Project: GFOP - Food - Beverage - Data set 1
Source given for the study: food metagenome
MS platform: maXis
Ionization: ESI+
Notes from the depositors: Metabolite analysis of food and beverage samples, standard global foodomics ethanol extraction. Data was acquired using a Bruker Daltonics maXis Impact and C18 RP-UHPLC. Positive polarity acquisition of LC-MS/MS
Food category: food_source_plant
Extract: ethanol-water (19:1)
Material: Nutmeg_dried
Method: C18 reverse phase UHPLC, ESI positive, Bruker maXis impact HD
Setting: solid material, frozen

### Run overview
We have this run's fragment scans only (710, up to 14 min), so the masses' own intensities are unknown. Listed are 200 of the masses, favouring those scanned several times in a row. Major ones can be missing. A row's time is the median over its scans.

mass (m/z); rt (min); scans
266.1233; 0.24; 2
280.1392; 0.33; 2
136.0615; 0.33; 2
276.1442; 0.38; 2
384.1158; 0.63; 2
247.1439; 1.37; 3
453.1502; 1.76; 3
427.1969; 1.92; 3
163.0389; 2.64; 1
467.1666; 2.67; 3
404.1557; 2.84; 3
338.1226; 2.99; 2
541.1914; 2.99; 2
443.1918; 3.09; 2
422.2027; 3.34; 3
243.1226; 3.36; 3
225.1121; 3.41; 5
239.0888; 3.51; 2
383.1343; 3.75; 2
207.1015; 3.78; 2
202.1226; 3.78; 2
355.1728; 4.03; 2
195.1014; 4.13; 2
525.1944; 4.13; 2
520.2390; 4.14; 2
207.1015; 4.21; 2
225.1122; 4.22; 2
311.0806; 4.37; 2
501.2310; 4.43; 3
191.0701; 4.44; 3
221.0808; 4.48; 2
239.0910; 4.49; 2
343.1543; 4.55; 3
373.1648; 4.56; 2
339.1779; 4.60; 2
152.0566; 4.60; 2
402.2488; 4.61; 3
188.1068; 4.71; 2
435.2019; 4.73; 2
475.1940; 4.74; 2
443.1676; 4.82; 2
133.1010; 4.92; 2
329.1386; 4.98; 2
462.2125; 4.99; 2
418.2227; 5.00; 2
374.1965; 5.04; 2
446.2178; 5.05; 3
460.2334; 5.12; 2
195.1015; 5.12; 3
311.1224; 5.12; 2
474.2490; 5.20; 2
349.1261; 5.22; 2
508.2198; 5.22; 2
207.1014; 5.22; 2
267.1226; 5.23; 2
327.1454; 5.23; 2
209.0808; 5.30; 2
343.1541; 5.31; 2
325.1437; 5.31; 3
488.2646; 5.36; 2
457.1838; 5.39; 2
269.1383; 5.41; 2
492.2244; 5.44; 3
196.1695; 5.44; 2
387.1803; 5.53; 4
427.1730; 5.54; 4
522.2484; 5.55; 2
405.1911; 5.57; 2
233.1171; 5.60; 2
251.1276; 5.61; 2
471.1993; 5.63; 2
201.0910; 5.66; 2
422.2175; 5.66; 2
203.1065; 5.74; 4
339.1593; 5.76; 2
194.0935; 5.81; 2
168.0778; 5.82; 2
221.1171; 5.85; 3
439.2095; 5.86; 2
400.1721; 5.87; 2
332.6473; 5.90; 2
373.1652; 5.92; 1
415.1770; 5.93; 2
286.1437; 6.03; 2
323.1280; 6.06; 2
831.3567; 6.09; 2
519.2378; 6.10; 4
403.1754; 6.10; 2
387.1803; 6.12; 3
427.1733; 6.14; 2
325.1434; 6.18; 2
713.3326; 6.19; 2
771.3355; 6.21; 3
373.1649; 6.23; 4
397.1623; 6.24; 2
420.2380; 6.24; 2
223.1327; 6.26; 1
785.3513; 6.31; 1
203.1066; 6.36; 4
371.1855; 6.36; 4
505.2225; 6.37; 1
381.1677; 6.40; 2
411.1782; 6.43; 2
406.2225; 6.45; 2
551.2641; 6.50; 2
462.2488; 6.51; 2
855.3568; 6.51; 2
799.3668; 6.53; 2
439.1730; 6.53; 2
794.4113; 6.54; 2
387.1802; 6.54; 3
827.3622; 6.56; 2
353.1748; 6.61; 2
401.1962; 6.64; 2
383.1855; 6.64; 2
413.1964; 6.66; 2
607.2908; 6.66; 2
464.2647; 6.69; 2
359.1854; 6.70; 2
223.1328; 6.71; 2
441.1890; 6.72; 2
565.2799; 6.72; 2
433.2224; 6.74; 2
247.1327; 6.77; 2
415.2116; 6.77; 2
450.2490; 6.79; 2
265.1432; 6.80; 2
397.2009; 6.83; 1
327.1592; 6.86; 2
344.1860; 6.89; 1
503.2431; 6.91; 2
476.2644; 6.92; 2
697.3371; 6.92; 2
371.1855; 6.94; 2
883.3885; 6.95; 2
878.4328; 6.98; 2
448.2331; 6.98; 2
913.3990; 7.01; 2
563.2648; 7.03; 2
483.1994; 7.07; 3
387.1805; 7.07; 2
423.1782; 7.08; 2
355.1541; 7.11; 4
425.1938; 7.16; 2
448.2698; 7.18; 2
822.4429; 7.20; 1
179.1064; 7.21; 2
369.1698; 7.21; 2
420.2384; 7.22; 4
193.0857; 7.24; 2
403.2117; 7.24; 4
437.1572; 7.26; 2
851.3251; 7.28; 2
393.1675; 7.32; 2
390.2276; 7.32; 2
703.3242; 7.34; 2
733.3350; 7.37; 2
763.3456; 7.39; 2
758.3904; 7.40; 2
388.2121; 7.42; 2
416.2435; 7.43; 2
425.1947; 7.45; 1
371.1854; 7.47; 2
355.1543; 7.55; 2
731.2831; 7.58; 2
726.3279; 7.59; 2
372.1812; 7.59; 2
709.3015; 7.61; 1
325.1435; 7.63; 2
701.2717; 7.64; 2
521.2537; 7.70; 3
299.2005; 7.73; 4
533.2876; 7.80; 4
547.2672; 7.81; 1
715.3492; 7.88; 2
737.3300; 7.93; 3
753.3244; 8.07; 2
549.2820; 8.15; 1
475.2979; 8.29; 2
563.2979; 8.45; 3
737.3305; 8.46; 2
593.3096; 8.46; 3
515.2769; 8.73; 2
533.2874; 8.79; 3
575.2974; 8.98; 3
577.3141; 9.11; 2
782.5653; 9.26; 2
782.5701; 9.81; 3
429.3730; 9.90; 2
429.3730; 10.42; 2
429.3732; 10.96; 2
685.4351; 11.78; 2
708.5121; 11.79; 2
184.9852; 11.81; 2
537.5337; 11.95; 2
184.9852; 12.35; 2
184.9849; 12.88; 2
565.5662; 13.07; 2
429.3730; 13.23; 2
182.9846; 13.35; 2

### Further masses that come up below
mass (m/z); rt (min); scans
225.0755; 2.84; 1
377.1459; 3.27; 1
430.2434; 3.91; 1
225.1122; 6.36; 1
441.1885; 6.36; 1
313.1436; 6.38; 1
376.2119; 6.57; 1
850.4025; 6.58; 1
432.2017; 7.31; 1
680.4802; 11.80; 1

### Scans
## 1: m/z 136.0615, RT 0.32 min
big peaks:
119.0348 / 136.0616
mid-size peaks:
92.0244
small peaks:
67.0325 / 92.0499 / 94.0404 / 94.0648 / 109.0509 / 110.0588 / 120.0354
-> Level 2: Adenine | C5H5N5 | [M+H]+ | Nc1ncnc2[nH]cnc12.
Peak formulas, by exact mass: 136.0616 = C5H6N5+ (precursor) | 119.0348 = C5H3N4+ (loss of NH3) | 109.0509 = C4H5N4+ (loss of HCN) | 94.0404 = C4H4N3+ (loss of CH2N2) | 92.0244 = C4H2N3+ (loss of CH4N2)

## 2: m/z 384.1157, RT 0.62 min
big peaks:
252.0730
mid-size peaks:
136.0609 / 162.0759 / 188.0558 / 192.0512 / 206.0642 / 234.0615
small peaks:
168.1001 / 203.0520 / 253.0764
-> Putatively S-N6-succinyladenosine (C14H17N5O8, [M+H]+): O=C(O)CC(Nc1ncnc2c1ncn2C1OC(CO)C(O)C1O)C(=O)O.
Peak formulas, by exact mass: 252.0730 = C9H10N5O4+ (*n1cnc2c(NC(CC(=O)O)C(=O)O)ncnc21) | 192.0512 = C7H6N5O2+ | 162.0759 = C6H12NO4+

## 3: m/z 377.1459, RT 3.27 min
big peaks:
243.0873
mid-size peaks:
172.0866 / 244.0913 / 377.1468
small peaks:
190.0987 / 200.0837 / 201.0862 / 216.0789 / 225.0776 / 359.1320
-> C17H20N4O6, seen as [M+H]+. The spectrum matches Riboflavin, Cc1cc2nc3c(=O)[nH]c(=O)nc-3n(CC(O)C(O)C(O)CO)c2cc1C (MSI level 2).
Peak formulas, by exact mass: 377.1468 = C17H21N4O6+ (precursor) | 243.0873 = C12H11N4O2+ (*n1c2nc(=O)[nH]c(=O)c-2nc2cc(C)c(C)cc21) | 172.0866 = C10H10N3+

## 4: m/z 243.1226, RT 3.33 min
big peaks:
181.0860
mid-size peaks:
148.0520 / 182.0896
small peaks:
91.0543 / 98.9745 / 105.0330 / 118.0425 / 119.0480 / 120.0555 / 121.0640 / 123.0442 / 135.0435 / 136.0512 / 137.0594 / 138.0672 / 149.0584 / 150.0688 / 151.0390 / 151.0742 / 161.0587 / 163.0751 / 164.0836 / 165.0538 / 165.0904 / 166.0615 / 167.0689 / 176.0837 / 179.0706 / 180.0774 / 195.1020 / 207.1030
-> Tentatively COc1cc(CC(O)CO)cc(OC)c1OC (C12H18O5, [M+H]+).
Peak formulas, by exact mass: 195.1020 = C11H15O3+ (loss of CH4O2) | 181.0860 = C10H13O3+ (loss of C2H6O2) | 165.0538 = C9H9O3+ | 148.0520 = C9H8O2+• | 137.0594 = C8H9O2+
Possible structures for C12H18O5 [M+H]+ (probability): 61% COc1cc(CC(O)CO)cc(OC)c1OC | 39% something else

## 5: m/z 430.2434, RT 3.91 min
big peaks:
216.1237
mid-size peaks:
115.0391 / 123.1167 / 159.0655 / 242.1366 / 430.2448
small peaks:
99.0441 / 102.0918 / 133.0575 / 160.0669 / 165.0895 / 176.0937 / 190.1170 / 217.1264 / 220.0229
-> [M+H]+ of C21H35NO8, probably COC(=O)CCC(=O)OCCN1C(C)(C)CC(OC(=O)CCC(=O)OC)CC1(C)C.
Peak formulas, by exact mass: 430.2448 = C21H36NO8+ (precursor) | 216.1237 = C10H18NO4+ | 159.0655 = C7H11O4+ (*CCOC(=O)CCC(=O)OC) | 123.1167 = C9H15+ | 115.0391 = C5H7O3+ (*C(=O)CCC(=O)OC) | 99.0441 = C5H7O2+
Possible structures for C21H35NO8 [M+H]+ (probability): 78% COC(=O)CCC(=O)OCCN1C(C)(C)CC(OC(=O)CCC(=O)OC)CC1(C)C | 22% something else

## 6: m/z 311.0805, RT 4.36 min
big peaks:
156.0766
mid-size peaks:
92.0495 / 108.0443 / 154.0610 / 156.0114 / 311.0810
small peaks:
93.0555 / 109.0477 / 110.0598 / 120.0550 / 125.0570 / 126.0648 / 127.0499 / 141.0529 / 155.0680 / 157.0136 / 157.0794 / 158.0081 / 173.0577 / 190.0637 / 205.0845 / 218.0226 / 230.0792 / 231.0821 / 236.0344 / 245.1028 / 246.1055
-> [M+H]+ of C12H14N4O4S, probably Sulfadimethoxine, COc1cc(NS(=O)(=O)c2ccc(N)cc2)nc(OC)n1.
Peak formulas, by exact mass: 311.0810 = C12H15N4O4S+ (precursor) | 245.1028 = C12H13N4O2+ (loss of H2O2S) | 218.0226 = C6H8N3O4S+ (*S(=O)(=O)Nc1cc(OC)nc(OC)n1) | 156.0766 = C6H10N3O2+ (*Nc1cc(OC)nc(OC)n1) | 156.0114 = C6H6NO2S+ (*S(=O)(=O)c1ccc(N)cc1) | 154.0610 = C6H8N3O2+ (*Nc1cc(OC)nc(OC)n1) | 108.0443 = C6H6NO+ | 92.0495 = C6H6N+ (*c1ccc(N)cc1)
Possible structures for C12H14N4O4S [M+H]+ (probability): 79% Sulfadimethoxine, COc1cc(NS(=O)(=O)c2ccc(N)cc2)nc(OC)n1 | 9% sulphamoprine, COc1cc(OC)nc(NS(=O)(=O)c2ccc(N)cc2)n1 | 5% Sulfadoxine, COc1ncnc(NS(=O)(=O)c2ccc(N)cc2)c1OC | 7% something else

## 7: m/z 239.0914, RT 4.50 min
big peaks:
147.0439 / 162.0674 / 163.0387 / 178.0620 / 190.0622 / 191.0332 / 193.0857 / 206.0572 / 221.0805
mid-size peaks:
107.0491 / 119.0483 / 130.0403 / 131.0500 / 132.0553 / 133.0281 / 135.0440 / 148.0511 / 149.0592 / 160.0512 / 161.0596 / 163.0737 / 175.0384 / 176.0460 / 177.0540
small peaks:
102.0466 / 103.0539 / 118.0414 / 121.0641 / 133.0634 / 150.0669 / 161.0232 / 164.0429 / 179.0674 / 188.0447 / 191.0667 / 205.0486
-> Neutral formula C12H14O5 ([M+H]+); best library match 3,4,5-Trimethoxycinnamic acid, SMILES COc1cc(C=CC(=O)O)cc(OC)c1OC. Stereochemistry is not determined.
Peak formulas, by exact mass: 221.0805 = C12H13O4+ (loss of H2O) | 206.0572 = C11H10O4+• | 205.0486 = C11H9O4+ | 193.0857 = C11H13O3+ (loss of CH2O2) | 191.0332 = C10H7O4+ | 190.0622 = C11H10O3+• | 178.0620 = C10H10O3+• | 177.0540 = C10H9O3+ feruloyl acylium | 176.0460 = C10H8O3+• | 175.0384 = C10H7O3+ | 163.0387 = C9H7O3+ caffeoyl acylium | 162.0674 = C10H10O2+• | 161.0596 = C10H9O2+ (loss of C2H6O3) | 161.0232 = C9H5O3+ | 160.0512 = C10H8O2+• | 149.0592 = C9H9O2+ (loss of C3H6O3) | 148.0511 = C9H8O2+• | 147.0439 = C9H7O2+ coumaroyl acylium | 135.0440 = C8H7O2+ | 133.0281 = C8H5O2+ | 131.0500 = C9H7O+ | 130.0403 = C9H6O+• | 121.0641 = C8H9O+ | 119.0483 = C8H7O+ | 107.0491 = C7H7O+ | 103.0539 = C8H7+

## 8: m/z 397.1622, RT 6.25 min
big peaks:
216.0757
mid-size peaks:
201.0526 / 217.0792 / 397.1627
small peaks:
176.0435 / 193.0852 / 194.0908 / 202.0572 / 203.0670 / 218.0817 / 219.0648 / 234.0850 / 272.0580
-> Putatively 4-[2-(2,6-dimethoxy-4-prop-2-enylphenoxy)-1-hydroxypropyl]-2-methoxyphenol (C21H26O6, [M+Na]+): C=CCc1cc(OC)c(OC(C)C(O)c2ccc(O)c(OC)c2)c(OC)c1.
Peak formulas, by exact mass: 397.1627 = C21H26NaO6+ (precursor) | 216.0757 = C11H13NaO3+• | 203.0670 = C10H12NaO3+ | 201.0526 = C10H10NaO3+

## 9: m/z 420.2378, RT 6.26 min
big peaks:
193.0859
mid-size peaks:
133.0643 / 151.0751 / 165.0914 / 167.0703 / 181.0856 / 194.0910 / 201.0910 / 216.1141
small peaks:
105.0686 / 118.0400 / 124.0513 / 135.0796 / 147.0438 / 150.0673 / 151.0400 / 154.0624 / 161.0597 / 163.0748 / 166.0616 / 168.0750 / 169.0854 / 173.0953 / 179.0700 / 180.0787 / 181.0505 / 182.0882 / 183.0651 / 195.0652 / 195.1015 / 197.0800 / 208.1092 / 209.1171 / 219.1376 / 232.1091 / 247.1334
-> Tentatively C=CCc1cc(OC)c(OC(C)C(OCC)c2ccc(O)c(OC)c2)c(OC)c1 or a related isomer (C23H30O6, [M+NH4]+).
Peak formulas, by exact mass: 247.1334 = C15H19O3+ | 216.1141 = C14H16O2+• | 209.1171 = C12H17O3+ | 201.0910 = C13H13O2+ | 195.1015 = C11H15O3+ | 195.0652 = C10H11O4+ | 193.0859 = C11H13O3+ | 181.0856 = C10H13O3+ | 173.0953 = C12H13O+ | 169.0854 = C9H13O3+ | 167.0703 = C9H11O3+ | 165.0914 = C10H13O2+ | 163.0748 = C10H11O2+ | 161.0597 = C10H9O2+ | 151.0751 = C9H11O2+ | 147.0438 = C9H7O2+ | 133.0643 = C9H9O+
Possible structures for C23H30O6 [M+NH4]+ (probability): 10% C=CCc1cc(OC)c(OC(C)C(OCC)c2ccc(O)c(OC)c2)c(OC)c1 | 90% something else

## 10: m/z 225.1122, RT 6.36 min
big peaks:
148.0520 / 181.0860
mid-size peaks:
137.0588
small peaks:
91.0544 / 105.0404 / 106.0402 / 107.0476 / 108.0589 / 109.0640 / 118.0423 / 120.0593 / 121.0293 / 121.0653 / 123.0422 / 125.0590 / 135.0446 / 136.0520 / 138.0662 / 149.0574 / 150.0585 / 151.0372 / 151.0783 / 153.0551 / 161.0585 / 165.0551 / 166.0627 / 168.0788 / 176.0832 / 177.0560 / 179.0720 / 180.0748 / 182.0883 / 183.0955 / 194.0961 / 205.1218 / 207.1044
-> Tentatively 3-(3,4,5-trimethoxyphenyl)propanal, COc1cc(CCC=O)cc(OC)c1OC (C12H16O4, [M+H]+).
Peak formulas, by exact mass: 181.0860 = C10H13O3+ (loss of C2H4O) | 153.0551 = C8H9O3+ (loss of C4H8O) | 148.0520 = C9H8O2+• | 137.0588 = C8H9O2+ (loss of C4H8O2)
Possible structures for C12H16O4 [M+H]+ (probability): 53% 3-(3,4,5-trimethoxyphenyl)propanal, COc1cc(CCC=O)cc(OC)c1OC | 47% something else

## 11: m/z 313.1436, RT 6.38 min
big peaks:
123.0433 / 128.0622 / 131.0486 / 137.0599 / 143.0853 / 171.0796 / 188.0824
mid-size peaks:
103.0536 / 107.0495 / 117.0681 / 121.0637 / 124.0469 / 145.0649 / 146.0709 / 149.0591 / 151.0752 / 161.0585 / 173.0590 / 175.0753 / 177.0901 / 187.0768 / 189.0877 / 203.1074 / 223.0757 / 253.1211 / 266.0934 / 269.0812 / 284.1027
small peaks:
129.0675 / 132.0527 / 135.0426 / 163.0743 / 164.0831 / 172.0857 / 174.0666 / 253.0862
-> [M+H]+ of C19H20O4, probably CC=Cc1cc(OC)c2c(c1)C(C)C(c1ccc(O)c(O)c1)O2.
Peak formulas, by exact mass: 269.0812 = C16H13O4+ (loss of C3H8) | 266.0934 = C17H14O3+• | 253.1211 = C17H17O2+ (loss of C2H4O2) | 253.0862 = C16H13O3+ (loss of C3H8O) | 223.0757 = C15H11O2+ (loss of C4H10O2) | 203.1074 = C13H15O2+ (*C1Oc2c(OC)cc(C=CC)cc2C1C) | 188.0824 = C12H12O2+• | 177.0901 = C11H13O2+ | 175.0753 = C11H11O2+ | 173.0590 = C11H9O2+ | 171.0796 = C12H11O+ | 163.0743 = C10H11O2+ | 161.0585 = C10H9O2+ | 151.0752 = C9H11O2+ | 149.0591 = C9H9O2+ | 145.0649 = C10H9O+ | 143.0853 = C11H11+ | 137.0599 = C8H9O2+ | 131.0486 = C9H7O+ | 128.0622 = C10H8+• | 123.0433 = C7H7O2+ | 121.0637 = C8H9O+ | 107.0495 = C7H7O+ | 103.0536 = C8H7+
Possible structures for C19H20O4 [M+H]+ (probability): 73% CC=Cc1cc(OC)c2c(c1)C(C)C(c1ccc(O)c(O)c1)O2 | 27% something else

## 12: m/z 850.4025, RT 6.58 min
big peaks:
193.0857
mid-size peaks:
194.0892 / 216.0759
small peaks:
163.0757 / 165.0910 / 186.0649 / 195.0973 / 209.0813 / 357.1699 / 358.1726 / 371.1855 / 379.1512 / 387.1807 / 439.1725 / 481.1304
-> Tentatively C=CCc1cc(OC)c(OC(C)C(OC(C)=O)c2ccc(O)c(OC)c2)c(OC)c1 or a related isomer (C23H28O7, [2M+NH4]+). Another ion of the same compound would help confirm this.
Peak formulas, by exact mass: 387.1807 = C22H27O6+ | 357.1699 = C21H25O5+ | 193.0857 = C11H13O3+

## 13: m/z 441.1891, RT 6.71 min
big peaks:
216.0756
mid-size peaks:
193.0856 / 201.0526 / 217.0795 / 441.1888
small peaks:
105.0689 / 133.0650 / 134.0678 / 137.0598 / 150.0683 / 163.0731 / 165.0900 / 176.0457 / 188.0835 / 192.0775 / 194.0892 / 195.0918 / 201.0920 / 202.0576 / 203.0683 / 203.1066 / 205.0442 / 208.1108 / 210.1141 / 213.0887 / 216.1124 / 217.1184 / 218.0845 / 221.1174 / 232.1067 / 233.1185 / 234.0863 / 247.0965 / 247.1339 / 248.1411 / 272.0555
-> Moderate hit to 2-(4-Allyl-2,6-dimethoxyphenoxy)-1-(3,4,5-trimethoxyphenyl)-1-propanol, C=CCc1cc(OC)c(OC(C)C(O)c2cc(OC)c(OC)c(OC)c2)c(OC)c1; C23H30O7 as [M+Na]+. The formula is firmer than the structure.
Peak formulas, by exact mass: 441.1888 = C23H30NaO7+ (precursor) | 247.0965 = C14H15O4+ | 216.0756 = C11H13NaO3+• | 213.0887 = C12H14NaO2+ | 203.0683 = C10H12NaO3+ | 201.0526 = C10H10NaO3+

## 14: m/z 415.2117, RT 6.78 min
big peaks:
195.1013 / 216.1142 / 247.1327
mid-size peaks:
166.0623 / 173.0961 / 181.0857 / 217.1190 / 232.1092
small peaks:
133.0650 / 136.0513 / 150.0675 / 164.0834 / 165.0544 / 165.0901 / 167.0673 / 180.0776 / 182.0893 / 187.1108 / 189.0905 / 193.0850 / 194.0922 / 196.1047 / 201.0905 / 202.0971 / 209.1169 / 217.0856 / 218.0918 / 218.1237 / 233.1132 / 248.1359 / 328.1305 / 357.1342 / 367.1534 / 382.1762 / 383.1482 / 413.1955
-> Neutral formula C24H32O7 ([M+H-H2O]+); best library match 3,4-dimethyl-2,5-bis(3,4,5-trimethoxyphenyl)oxolane, SMILES COc1cc(C2OC(c3cc(OC)c(OC)c(OC)c3)C(C)C2C)cc(OC)c1OC. Isomers are not excluded.
Peak formulas, by exact mass: 247.1327 = C15H19O3+ | 232.1092 = C14H16O3+• | 217.0856 = C13H13O3+ | 216.1142 = C14H16O2+• | 209.1169 = C12H17O3+ | 201.0905 = C13H13O2+ | 195.1013 = C11H15O3+ | 189.0905 = C12H13O2+ | 187.1108 = C13H15O+ | 181.0857 = C10H13O3+ | 173.0961 = C12H13O+ | 166.0623 = C9H10O3+• | 165.0544 = C9H9O3+ | 133.0650 = C9H9O+

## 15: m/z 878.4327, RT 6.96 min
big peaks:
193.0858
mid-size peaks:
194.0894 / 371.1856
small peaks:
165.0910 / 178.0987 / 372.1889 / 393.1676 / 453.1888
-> Likely C=CCc1cc(OC)c(OC(C)C(OC(C)=O)c2ccc(OC)c(OC)c2)c(OC)c1 or a close isomer (C24H30O7, [2M+NH4]+). Another ion of the same compound would help confirm this.
Peak formulas, by exact mass: 453.1888 = C26H29O7+ | 393.1676 = C24H25O5+ | 371.1856 = C22H27O5+ | 193.0858 = C11H13O3+

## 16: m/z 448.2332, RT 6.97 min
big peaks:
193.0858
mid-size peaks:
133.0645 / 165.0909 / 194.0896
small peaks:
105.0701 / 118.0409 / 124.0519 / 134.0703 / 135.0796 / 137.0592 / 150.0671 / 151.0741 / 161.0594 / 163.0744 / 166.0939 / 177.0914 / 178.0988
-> Elutes with scan 15, and the two masses fit one molecule, C24H30O7, as [2M+NH4]+ there and [M+NH4]+ here. Going by this scan only: Neutral formula C24H30O7 ([M+NH4]+); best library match 2-(4-Allyl-2,6-dimethoxyphenoxy)-1-(3,4-dimethoxyphenyl)propyl acetate, SMILES O(c1c(OC)cc(CC=C)cc1OC)C(C)C(OC(C)=O)c1ccc(OC)c(OC)c1.
Peak formulas, by exact mass: 193.0858 = C11H13O3+ (*Oc1c(OC)cc(CC=C)cc1OC) | 177.0914 = C11H13O2+ (*c1c(OC)cc(CC=C)cc1OC) | 165.0909 = C10H13O2+ | 163.0744 = C10H11O2+ | 161.0594 = C10H9O2+ | 137.0592 = C8H9O2+ (*c1ccc(OC)c(OC)c1) | 135.0796 = C9H11O+ | 133.0645 = C9H9O+ | 105.0701 = C8H9+

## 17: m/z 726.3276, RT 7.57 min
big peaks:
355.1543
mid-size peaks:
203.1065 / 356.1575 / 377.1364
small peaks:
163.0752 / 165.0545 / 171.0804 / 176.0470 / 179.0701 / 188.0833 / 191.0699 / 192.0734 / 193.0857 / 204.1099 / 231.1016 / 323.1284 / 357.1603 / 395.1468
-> Tentatively CC=Cc1cc(OC)c2c(c1)C(C)C(c1cc(OC)c3c(c1)OCO3)O2 (C21H22O5, [2M+NH4]+). Another ion of the same compound would help confirm this.
Peak formulas, by exact mass: 377.1364 = C23H21O5+ | 355.1543 = C21H23O5+ | 203.1065 = C13H15O2+ | 191.0699 = C11H11O3+ | 179.0701 = C10H11O3+ | 165.0545 = C9H9O3+ | 163.0752 = C10H11O2+

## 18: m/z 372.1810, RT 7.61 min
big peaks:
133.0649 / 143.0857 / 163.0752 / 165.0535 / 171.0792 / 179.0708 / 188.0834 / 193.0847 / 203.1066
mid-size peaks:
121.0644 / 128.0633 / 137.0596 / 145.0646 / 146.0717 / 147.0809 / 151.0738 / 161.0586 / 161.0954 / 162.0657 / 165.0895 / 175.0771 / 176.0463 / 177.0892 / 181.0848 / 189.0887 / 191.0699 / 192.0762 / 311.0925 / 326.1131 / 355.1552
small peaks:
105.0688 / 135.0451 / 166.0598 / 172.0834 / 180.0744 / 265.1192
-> Appears at about the same time as scan 17, and the two masses fit one molecule, C21H22O5, as [2M+NH4]+ there and [M+NH4]+ here. [M+NH4]+ of C21H22O5, probably CC=Cc1cc(OC)c2c(c1)C(C)C(c1cc(OC)c3c(c1)OCO3)O2.
Peak formulas, by exact mass: 203.1066 = C13H15O2+ (*C1Oc2c(OC)cc(C=CC)cc2C1C) | 193.0847 = C11H13O3+ | 191.0699 = C11H11O3+ | 188.0834 = C12H12O2+• | 181.0848 = C10H13O3+ | 179.0708 = C10H11O3+ | 176.0463 = C10H8O3+• | 165.0535 = C9H9O3+ | 163.0752 = C10H11O2+ | 161.0954 = C11H13O+ | 161.0586 = C10H9O2+ | 147.0809 = C10H11O+ | 146.0717 = C10H10O+• | 145.0646 = C10H9O+ | 143.0857 = C11H11+ | 137.0596 = C8H9O2+ | 133.0649 = C9H9O+ | 121.0644 = C8H9O+ | 105.0688 = C8H9+
Possible structures for C21H22O5 [M+NH4]+ (probability): 71% CC=Cc1cc(OC)c2c(c1)C(C)C(c1cc(OC)c3c(c1)OCO3)O2 | 29% something else

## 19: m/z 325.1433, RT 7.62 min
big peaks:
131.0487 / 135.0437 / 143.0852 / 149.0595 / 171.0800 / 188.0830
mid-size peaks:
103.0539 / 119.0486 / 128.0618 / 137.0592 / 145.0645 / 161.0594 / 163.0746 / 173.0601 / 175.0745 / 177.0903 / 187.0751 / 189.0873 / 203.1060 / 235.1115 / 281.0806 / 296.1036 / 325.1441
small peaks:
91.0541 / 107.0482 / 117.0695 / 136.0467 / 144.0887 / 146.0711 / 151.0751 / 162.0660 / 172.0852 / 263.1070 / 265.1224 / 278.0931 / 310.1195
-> Tentatively Licarin, CC=Cc1cc(OC)c2c(c1)C(C)C(c1ccc3c(c1)OCO3)O2 (C20H20O4, [M+H]+).
Peak formulas, by exact mass: 325.1441 = C20H21O4+ (precursor) | 296.1036 = C18H16O4+• | 281.0806 = C17H13O4+ (loss of C3H8) | 265.1224 = C18H17O2+ (loss of C2H4O2) | 263.1070 = C18H15O2+ (loss of C2H6O2) | 235.1115 = C17H15O+ (loss of C3H6O3) | 203.1060 = C13H15O2+ | 188.0830 = C12H12O2+• | 187.0751 = C12H11O2+ | 177.0903 = C11H13O2+ | 175.0745 = C11H11O2+ | 173.0601 = C11H9O2+ | 171.0800 = C12H11O+ | 163.0746 = C10H11O2+ | 161.0594 = C10H9O2+ | 151.0751 = C9H11O2+ | 149.0595 = C9H9O2+ | 145.0645 = C10H9O+ | 143.0852 = C11H11+ | 137.0592 = C8H9O2+ | 135.0437 = C8H7O2+ | 131.0487 = C9H7O+ | 128.0618 = C10H8+• | 119.0486 = C8H7O+ | 117.0695 = C9H9+ | 107.0482 = C7H7O+ | 103.0539 = C8H7+ | 91.0541 = C7H7+
Possible structures for C20H20O4 [M+H]+ (probability): 57% Licarin, CC=Cc1cc(OC)c2c(c1)C(C)C(c1ccc3c(c1)OCO3)O2 | 3% CC=Cc1cc(OC)c2c(c1)C(C)C(c1ccc3cc1OCO3)O2 | 40% something else

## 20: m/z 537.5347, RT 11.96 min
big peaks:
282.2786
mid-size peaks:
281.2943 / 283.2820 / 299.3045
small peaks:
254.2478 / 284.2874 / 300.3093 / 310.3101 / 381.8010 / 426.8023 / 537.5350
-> Tentatively N-[2-(hexadecanoylamino)ethyl]hexadecanamide, CCCCCCCCCCCCCCCC(=O)NCCNC(=O)CCCCCCCCCCCCCCC or a related isomer (C34H68N2O2, [M+H]+).
Peak formulas, by exact mass: 537.5350 = C34H69N2O2+ (precursor) | 299.3045 = C18H39N2O+ | 282.2786 = C18H36NO+ | 281.2943 = C18H37N2+

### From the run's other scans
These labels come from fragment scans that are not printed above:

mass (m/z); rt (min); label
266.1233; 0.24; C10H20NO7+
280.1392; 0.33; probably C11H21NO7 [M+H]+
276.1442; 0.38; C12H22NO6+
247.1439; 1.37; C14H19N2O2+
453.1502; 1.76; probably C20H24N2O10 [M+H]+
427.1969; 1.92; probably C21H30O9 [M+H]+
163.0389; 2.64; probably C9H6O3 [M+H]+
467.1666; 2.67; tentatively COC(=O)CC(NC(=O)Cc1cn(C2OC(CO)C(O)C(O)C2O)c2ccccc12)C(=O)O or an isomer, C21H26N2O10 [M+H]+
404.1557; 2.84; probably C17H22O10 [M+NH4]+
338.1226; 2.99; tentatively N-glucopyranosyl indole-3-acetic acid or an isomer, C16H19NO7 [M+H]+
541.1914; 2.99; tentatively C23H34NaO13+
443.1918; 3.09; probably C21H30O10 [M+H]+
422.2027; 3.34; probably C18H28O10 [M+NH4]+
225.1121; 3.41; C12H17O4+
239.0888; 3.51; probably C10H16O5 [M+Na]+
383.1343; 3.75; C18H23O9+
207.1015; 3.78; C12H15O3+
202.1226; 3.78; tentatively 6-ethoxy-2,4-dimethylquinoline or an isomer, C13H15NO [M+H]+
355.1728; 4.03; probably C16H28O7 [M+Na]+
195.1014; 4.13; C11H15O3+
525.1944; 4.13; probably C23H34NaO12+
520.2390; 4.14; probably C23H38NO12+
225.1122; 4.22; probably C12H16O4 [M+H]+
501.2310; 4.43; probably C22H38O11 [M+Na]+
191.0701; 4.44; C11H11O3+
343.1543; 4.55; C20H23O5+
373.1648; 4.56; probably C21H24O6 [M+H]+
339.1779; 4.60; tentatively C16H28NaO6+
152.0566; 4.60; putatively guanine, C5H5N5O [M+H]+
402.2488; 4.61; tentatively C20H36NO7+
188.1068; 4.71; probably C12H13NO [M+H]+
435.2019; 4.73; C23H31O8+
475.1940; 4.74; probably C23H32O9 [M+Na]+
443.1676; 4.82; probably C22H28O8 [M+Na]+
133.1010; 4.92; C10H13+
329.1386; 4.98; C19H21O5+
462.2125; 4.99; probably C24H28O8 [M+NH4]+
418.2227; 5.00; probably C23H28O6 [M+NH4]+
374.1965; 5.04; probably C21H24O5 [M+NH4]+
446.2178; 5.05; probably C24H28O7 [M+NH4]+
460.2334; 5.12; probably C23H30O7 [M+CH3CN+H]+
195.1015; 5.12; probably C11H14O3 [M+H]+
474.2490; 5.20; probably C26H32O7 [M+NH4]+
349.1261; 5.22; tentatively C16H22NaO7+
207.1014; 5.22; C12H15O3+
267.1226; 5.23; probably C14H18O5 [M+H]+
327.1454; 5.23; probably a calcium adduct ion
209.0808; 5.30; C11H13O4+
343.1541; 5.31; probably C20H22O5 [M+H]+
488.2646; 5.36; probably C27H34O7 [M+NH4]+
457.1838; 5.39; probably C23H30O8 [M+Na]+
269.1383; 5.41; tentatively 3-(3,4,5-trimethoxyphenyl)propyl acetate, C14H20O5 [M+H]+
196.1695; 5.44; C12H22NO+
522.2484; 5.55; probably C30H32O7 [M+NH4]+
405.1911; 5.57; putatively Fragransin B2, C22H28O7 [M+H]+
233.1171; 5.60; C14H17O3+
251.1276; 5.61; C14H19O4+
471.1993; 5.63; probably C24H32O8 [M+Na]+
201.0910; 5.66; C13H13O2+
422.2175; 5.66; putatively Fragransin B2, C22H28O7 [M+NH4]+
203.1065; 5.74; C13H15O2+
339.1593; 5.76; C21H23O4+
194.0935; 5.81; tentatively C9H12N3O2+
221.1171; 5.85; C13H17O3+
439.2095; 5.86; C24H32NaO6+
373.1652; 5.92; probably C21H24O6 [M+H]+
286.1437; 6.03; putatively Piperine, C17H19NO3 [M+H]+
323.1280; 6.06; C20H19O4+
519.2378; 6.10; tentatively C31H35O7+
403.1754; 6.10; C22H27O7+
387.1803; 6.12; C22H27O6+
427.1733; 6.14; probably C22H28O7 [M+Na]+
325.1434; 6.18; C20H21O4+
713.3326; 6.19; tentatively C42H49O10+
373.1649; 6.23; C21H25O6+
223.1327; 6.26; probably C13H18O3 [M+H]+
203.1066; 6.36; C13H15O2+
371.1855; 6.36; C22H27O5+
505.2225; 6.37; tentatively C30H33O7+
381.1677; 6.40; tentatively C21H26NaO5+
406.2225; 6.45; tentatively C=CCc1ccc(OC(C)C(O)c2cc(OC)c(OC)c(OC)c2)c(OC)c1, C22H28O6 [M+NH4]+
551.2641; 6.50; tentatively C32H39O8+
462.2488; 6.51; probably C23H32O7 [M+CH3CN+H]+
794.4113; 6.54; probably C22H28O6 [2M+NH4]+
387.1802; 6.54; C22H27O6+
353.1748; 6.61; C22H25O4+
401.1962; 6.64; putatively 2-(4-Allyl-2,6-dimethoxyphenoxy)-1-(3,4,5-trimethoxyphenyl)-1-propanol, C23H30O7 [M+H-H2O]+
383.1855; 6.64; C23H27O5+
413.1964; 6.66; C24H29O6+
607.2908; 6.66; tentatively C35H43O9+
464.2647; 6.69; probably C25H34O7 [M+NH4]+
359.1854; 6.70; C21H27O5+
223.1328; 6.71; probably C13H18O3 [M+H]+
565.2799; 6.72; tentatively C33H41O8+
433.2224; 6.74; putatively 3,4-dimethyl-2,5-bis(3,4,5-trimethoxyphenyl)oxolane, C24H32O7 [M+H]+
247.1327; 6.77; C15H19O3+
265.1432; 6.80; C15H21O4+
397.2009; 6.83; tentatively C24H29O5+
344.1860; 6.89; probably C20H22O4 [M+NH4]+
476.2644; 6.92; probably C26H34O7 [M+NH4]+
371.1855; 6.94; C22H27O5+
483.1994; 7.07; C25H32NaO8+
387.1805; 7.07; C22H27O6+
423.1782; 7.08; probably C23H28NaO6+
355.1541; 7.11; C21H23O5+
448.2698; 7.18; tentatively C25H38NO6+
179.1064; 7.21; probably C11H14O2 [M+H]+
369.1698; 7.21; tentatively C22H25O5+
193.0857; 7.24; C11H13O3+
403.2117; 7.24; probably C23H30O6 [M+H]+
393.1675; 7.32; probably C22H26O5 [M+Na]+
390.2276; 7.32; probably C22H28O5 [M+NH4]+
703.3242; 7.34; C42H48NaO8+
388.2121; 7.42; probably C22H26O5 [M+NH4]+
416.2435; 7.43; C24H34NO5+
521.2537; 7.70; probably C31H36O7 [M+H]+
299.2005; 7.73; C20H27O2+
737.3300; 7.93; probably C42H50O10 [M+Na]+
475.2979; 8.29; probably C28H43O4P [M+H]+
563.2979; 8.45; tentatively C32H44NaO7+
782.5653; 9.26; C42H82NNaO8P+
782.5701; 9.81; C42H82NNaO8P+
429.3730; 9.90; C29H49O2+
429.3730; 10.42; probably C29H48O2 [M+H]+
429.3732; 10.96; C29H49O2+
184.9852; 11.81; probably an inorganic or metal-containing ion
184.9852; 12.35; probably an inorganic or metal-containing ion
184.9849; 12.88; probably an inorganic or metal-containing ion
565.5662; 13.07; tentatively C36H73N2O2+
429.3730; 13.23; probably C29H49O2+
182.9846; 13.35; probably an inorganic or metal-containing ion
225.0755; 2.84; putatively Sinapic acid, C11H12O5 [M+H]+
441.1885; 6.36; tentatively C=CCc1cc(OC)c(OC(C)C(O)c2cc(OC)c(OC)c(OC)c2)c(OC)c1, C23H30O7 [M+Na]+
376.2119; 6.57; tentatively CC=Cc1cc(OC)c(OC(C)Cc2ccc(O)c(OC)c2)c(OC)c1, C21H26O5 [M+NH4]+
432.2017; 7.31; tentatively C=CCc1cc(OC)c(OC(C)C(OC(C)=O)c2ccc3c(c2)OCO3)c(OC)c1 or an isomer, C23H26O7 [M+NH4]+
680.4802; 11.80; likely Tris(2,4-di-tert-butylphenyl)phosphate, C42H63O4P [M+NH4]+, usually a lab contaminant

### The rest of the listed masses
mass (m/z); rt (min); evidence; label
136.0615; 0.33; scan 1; putatively Adenine, C5H5N5 [M+H]+
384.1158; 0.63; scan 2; putatively S-N6-succinyladenosine, C14H17N5O8 [M+H]+
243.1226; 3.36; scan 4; tentatively COc1cc(CC(O)CO)cc(OC)c1OC, C12H18O5 [M+H]+
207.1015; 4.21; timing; probably [M+H-H2O]+ of the molecule that gives 225.1122 (C12H16O4)
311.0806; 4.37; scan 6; likely Sulfadimethoxine, C12H14N4O4S [M+H]+, often an added standard
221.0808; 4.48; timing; probably [M+H-H2O]+ of the molecule that gives 239.0910 (putatively 3,4,5-Trimethoxycinnamic acid)
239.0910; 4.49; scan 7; putatively 3,4,5-Trimethoxycinnamic acid, C12H14O5 [M+H]+
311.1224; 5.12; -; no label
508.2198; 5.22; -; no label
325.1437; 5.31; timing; probably [M+H-H2O]+ of the molecule that gives 343.1541 (C20H22O5)
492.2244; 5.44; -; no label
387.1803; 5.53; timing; probably [M+H-H2O]+ of the molecule that gives 405.1911 (putatively Fragransin B2)
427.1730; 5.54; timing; probably [M+Na]+ of the molecule that gives 405.1911 (putatively Fragransin B2)
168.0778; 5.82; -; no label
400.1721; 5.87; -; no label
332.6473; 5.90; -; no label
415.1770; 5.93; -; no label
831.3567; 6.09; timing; probably [2M+Na]+ of the molecule that gives 427.1733 (C22H28O7)
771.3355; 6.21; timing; probably [2M+Na]+ of the molecule that gives 397.1623 (C21H26O6)
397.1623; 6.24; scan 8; putatively 4-[2-(2,6-dimethoxy-4-prop-2-enylphenoxy)-1-hydroxypropyl]-2-methoxyphenol, C21H26O6 [M+Na]+
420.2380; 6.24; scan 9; tentatively C=CCc1cc(OC)c(OC(C)C(OCC)c2ccc(O)c(OC)c2)c(OC)c1 or an isomer, C23H30O6 [M+NH4]+
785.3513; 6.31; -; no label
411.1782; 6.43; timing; probably [M+Na]+ of the molecule that gives 406.2225 (C22H28O6)
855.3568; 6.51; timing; probably [2M+Na]+ of the molecule that gives 850.4025 (C23H28O7)
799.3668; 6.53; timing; probably [2M+Na]+ of the molecule that gives 406.2225 (C22H28O6)
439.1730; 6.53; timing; probably [M+Na]+ of the molecule that gives 850.4025 (C23H28O7)
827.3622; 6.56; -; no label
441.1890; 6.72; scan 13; tentatively 2-(4-Allyl-2,6-dimethoxyphenoxy)-1-(3,4,5-trimethoxyphenyl)-1-propanol or an isomer, C23H30O7 [M+Na]+
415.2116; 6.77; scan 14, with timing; probably [M+H-H2O]+ of the molecule that gives 433.2224 (C24H32O7)
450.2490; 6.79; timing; probably [M+NH4]+ of the molecule that gives 433.2224 (C24H32O7)
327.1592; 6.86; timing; probably [M+H]+ of the molecule that gives 344.1860 (C20H22O4)
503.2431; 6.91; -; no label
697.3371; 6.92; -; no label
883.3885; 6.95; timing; probably [2M+Na]+ of the molecule that gives 448.2331 (C24H30O7)
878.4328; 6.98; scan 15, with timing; likely C=CCc1cc(OC)c(OC(C)C(OC(C)=O)c2ccc(OC)c(OC)c2)c(OC)c1 or an isomer, C24H30O7 [2M+NH4]+, though it may just be [2M+NH4]+ of the molecule that gives 448.2331 (C24H30O7)
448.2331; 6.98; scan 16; putatively 2-(4-Allyl-2,6-dimethoxyphenoxy)-1-(3,4-dimethoxyphenyl)propyl acetate, C24H30O7 [M+NH4]+
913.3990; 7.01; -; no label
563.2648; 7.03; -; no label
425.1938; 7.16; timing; probably [M+Na]+ of the molecule that gives 403.2117 (C23H30O6)
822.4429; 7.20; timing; probably [2M+NH4]+ of the molecule that gives 403.2117 (C23H30O6)
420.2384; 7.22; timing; probably [M+NH4]+ of the molecule that gives 403.2117 (C23H30O6)
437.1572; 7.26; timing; probably [M+Na]+ of the molecule that gives 432.2017 (C23H26O7)
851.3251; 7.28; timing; probably [2M+Na]+ of the molecule that gives 432.2017 (C23H26O7)
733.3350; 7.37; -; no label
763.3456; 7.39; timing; probably [2M+Na]+ of the molecule that gives 388.2121 (C22H26O5)
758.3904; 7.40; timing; probably [2M+NH4]+ of the molecule that gives 388.2121 (C22H26O5)
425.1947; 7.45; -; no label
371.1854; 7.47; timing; probably [M+H]+ of the molecule that gives 388.2121 (C22H26O5)
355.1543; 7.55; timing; probably [M+H]+ of the molecule that gives 372.1812 (C21H22O5)
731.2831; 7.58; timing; probably [2M+Na]+ of the molecule that gives 372.1812 (C21H22O5)
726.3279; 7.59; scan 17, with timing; probably [2M+NH4]+ of the molecule that gives 372.1812 (C21H22O5)
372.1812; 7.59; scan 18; likely CC=Cc1cc(OC)c2c(c1)C(C)C(c1cc(OC)c3c(c1)OCO3)O2, C21H22O5 [M+NH4]+
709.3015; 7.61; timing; probably [2M+H]+ of the molecule that gives 372.1812 (C21H22O5)
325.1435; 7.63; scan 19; tentatively Licarin, C20H20O4 [M+H]+
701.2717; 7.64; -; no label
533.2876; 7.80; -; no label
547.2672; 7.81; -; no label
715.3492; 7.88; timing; probably [M+H]+ of the molecule that gives 737.3300 (C42H50O10)
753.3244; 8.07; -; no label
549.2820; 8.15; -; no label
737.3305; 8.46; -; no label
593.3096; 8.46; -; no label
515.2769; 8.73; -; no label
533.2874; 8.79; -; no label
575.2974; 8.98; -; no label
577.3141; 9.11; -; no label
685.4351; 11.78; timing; probably [M+Na]+ of the molecule that gives 680.4802 (likely Tris(2,4-di-tert-butylphenyl)phosphate), usually a lab contaminant
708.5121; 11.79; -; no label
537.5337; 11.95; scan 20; tentatively N-[2-(hexadecanoylamino)ethyl]hexadecanamide or an isomer, C34H68N2O2 [M+H]+, usually a lab contaminant
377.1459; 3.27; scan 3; putatively Riboflavin, C17H20N4O6 [M+H]+
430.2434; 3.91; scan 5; likely COC(=O)CCC(=O)OCCN1C(C)(C)CC(OC(=O)CCC(=O)OC)CC1(C)C, C21H35NO8 [M+H]+, usually a lab contaminant
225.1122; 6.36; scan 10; tentatively 3-(3,4,5-trimethoxyphenyl)propanal, C12H16O4 [M+H]+
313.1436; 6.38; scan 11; likely CC=Cc1cc(OC)c2c(c1)C(C)C(c1ccc(O)c(O)c1)O2, C19H20O4 [M+H]+
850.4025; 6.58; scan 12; tentatively C=CCc1cc(OC)c(OC(C)C(OC(C)=O)c2ccc(O)c(OC)c2)c(OC)c1 or an isomer, C23H28O7 [2M+NH4]+

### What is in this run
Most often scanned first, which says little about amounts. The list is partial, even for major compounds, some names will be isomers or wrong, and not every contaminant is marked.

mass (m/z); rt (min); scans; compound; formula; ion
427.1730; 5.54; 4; putatively Fragransin B2; C22H28O7; probably [M+Na]+
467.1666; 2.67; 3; tentatively COC(=O)CC(NC(=O)Cc1cn(C2OC(CO)C(O)C(O)C2O)c2ccccc12)C(=O)O or an isomer; C21H26N2O10; [M+H]+
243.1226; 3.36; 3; tentatively COc1cc(CC(O)CO)cc(OC)c1OC; C12H18O5; [M+H]+
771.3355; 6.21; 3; putatively 4-[2-(2,6-dimethoxy-4-prop-2-enylphenoxy)-1-hydroxypropyl]-2-methoxyphenol; C21H26O6; probably [2M+Na]+
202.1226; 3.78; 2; tentatively 6-ethoxy-2,4-dimethylquinoline or an isomer; C13H15NO; [M+H]+
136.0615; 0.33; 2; putatively Adenine; C5H5N5; [M+H]+
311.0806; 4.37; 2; likely Sulfadimethoxine, often an added standard; C12H14N4O4S; [M+H]+
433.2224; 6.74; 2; putatively 3,4-dimethyl-2,5-bis(3,4,5-trimethoxyphenyl)oxolane; C24H32O7; [M+H]+
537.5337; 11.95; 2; tentatively N-[2-(hexadecanoylamino)ethyl]hexadecanamide or an isomer, usually a lab contaminant; C34H68N2O2; [M+H]+
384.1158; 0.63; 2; putatively S-N6-succinyladenosine; C14H17N5O8; [M+H]+
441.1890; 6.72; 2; tentatively 2-(4-Allyl-2,6-dimethoxyphenoxy)-1-(3,4,5-trimethoxyphenyl)-1-propanol or an isomer; C23H30O7; [M+Na]+
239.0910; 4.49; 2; putatively 3,4,5-Trimethoxycinnamic acid; C12H14O5; [M+H]+
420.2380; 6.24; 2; tentatively C=CCc1cc(OC)c(OC(C)C(OCC)c2ccc(O)c(OC)c2)c(OC)c1 or an isomer; C23H30O6; [M+NH4]+
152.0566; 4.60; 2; putatively guanine; C5H5N5O; [M+H]+
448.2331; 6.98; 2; putatively 2-(4-Allyl-2,6-dimethoxyphenoxy)-1-(3,4-dimethoxyphenyl)propyl acetate; C24H30O7; [M+NH4]+
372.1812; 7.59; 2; likely CC=Cc1cc(OC)c2c(c1)C(C)C(c1cc(OC)c3c(c1)OCO3)O2; C21H22O5; [M+NH4]+
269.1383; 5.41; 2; tentatively 3-(3,4,5-trimethoxyphenyl)propyl acetate; C14H20O5; [M+H]+
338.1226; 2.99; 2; tentatively N-glucopyranosyl indole-3-acetic acid or an isomer; C16H19NO7; [M+H]+
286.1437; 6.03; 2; putatively Piperine; C17H19NO3; [M+H]+
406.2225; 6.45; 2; tentatively C=CCc1ccc(OC(C)C(O)c2cc(OC)c(OC)c(OC)c2)c(OC)c1; C22H28O6; [M+NH4]+
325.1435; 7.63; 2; tentatively Licarin; C20H20O4; [M+H]+
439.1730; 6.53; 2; tentatively C=CCc1cc(OC)c(OC(C)C(OC(C)=O)c2ccc(O)c(OC)c2)c(OC)c1 or an isomer; C23H28O7; probably [M+Na]+
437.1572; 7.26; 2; tentatively C=CCc1cc(OC)c(OC(C)C(OC(C)=O)c2ccc3c(c2)OCO3)c(OC)c1 or an isomer; C23H26O7; probably [M+Na]+
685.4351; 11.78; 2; likely Tris(2,4-di-tert-butylphenyl)phosphate, usually a lab contaminant; C42H63O4P; probably [M+Na]+
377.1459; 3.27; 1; putatively Riboflavin; C17H20N4O6; [M+H]+
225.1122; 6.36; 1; tentatively 3-(3,4,5-trimethoxyphenyl)propanal; C12H16O4; [M+H]+
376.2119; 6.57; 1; tentatively CC=Cc1cc(OC)c(OC(C)Cc2ccc(O)c(OC)c2)c(OC)c1; C21H26O5; [M+NH4]+
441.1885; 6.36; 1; tentatively C=CCc1cc(OC)c(OC(C)C(O)c2cc(OC)c(OC)c(OC)c2)c(OC)c1; C23H30O7; [M+Na]+
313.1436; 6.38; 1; likely CC=Cc1cc(OC)c2c(c1)C(C)C(c1ccc(O)c(O)c1)O2; C19H20O4; [M+H]+
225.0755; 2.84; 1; putatively Sinapic acid; C11H12O5; [M+H]+
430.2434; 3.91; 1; likely COC(=O)CCC(=O)OCCN1C(C)(C)CC(OC(=O)CCC(=O)OC)CC1(C)C, usually a lab contaminant; C21H35NO8; [M+H]+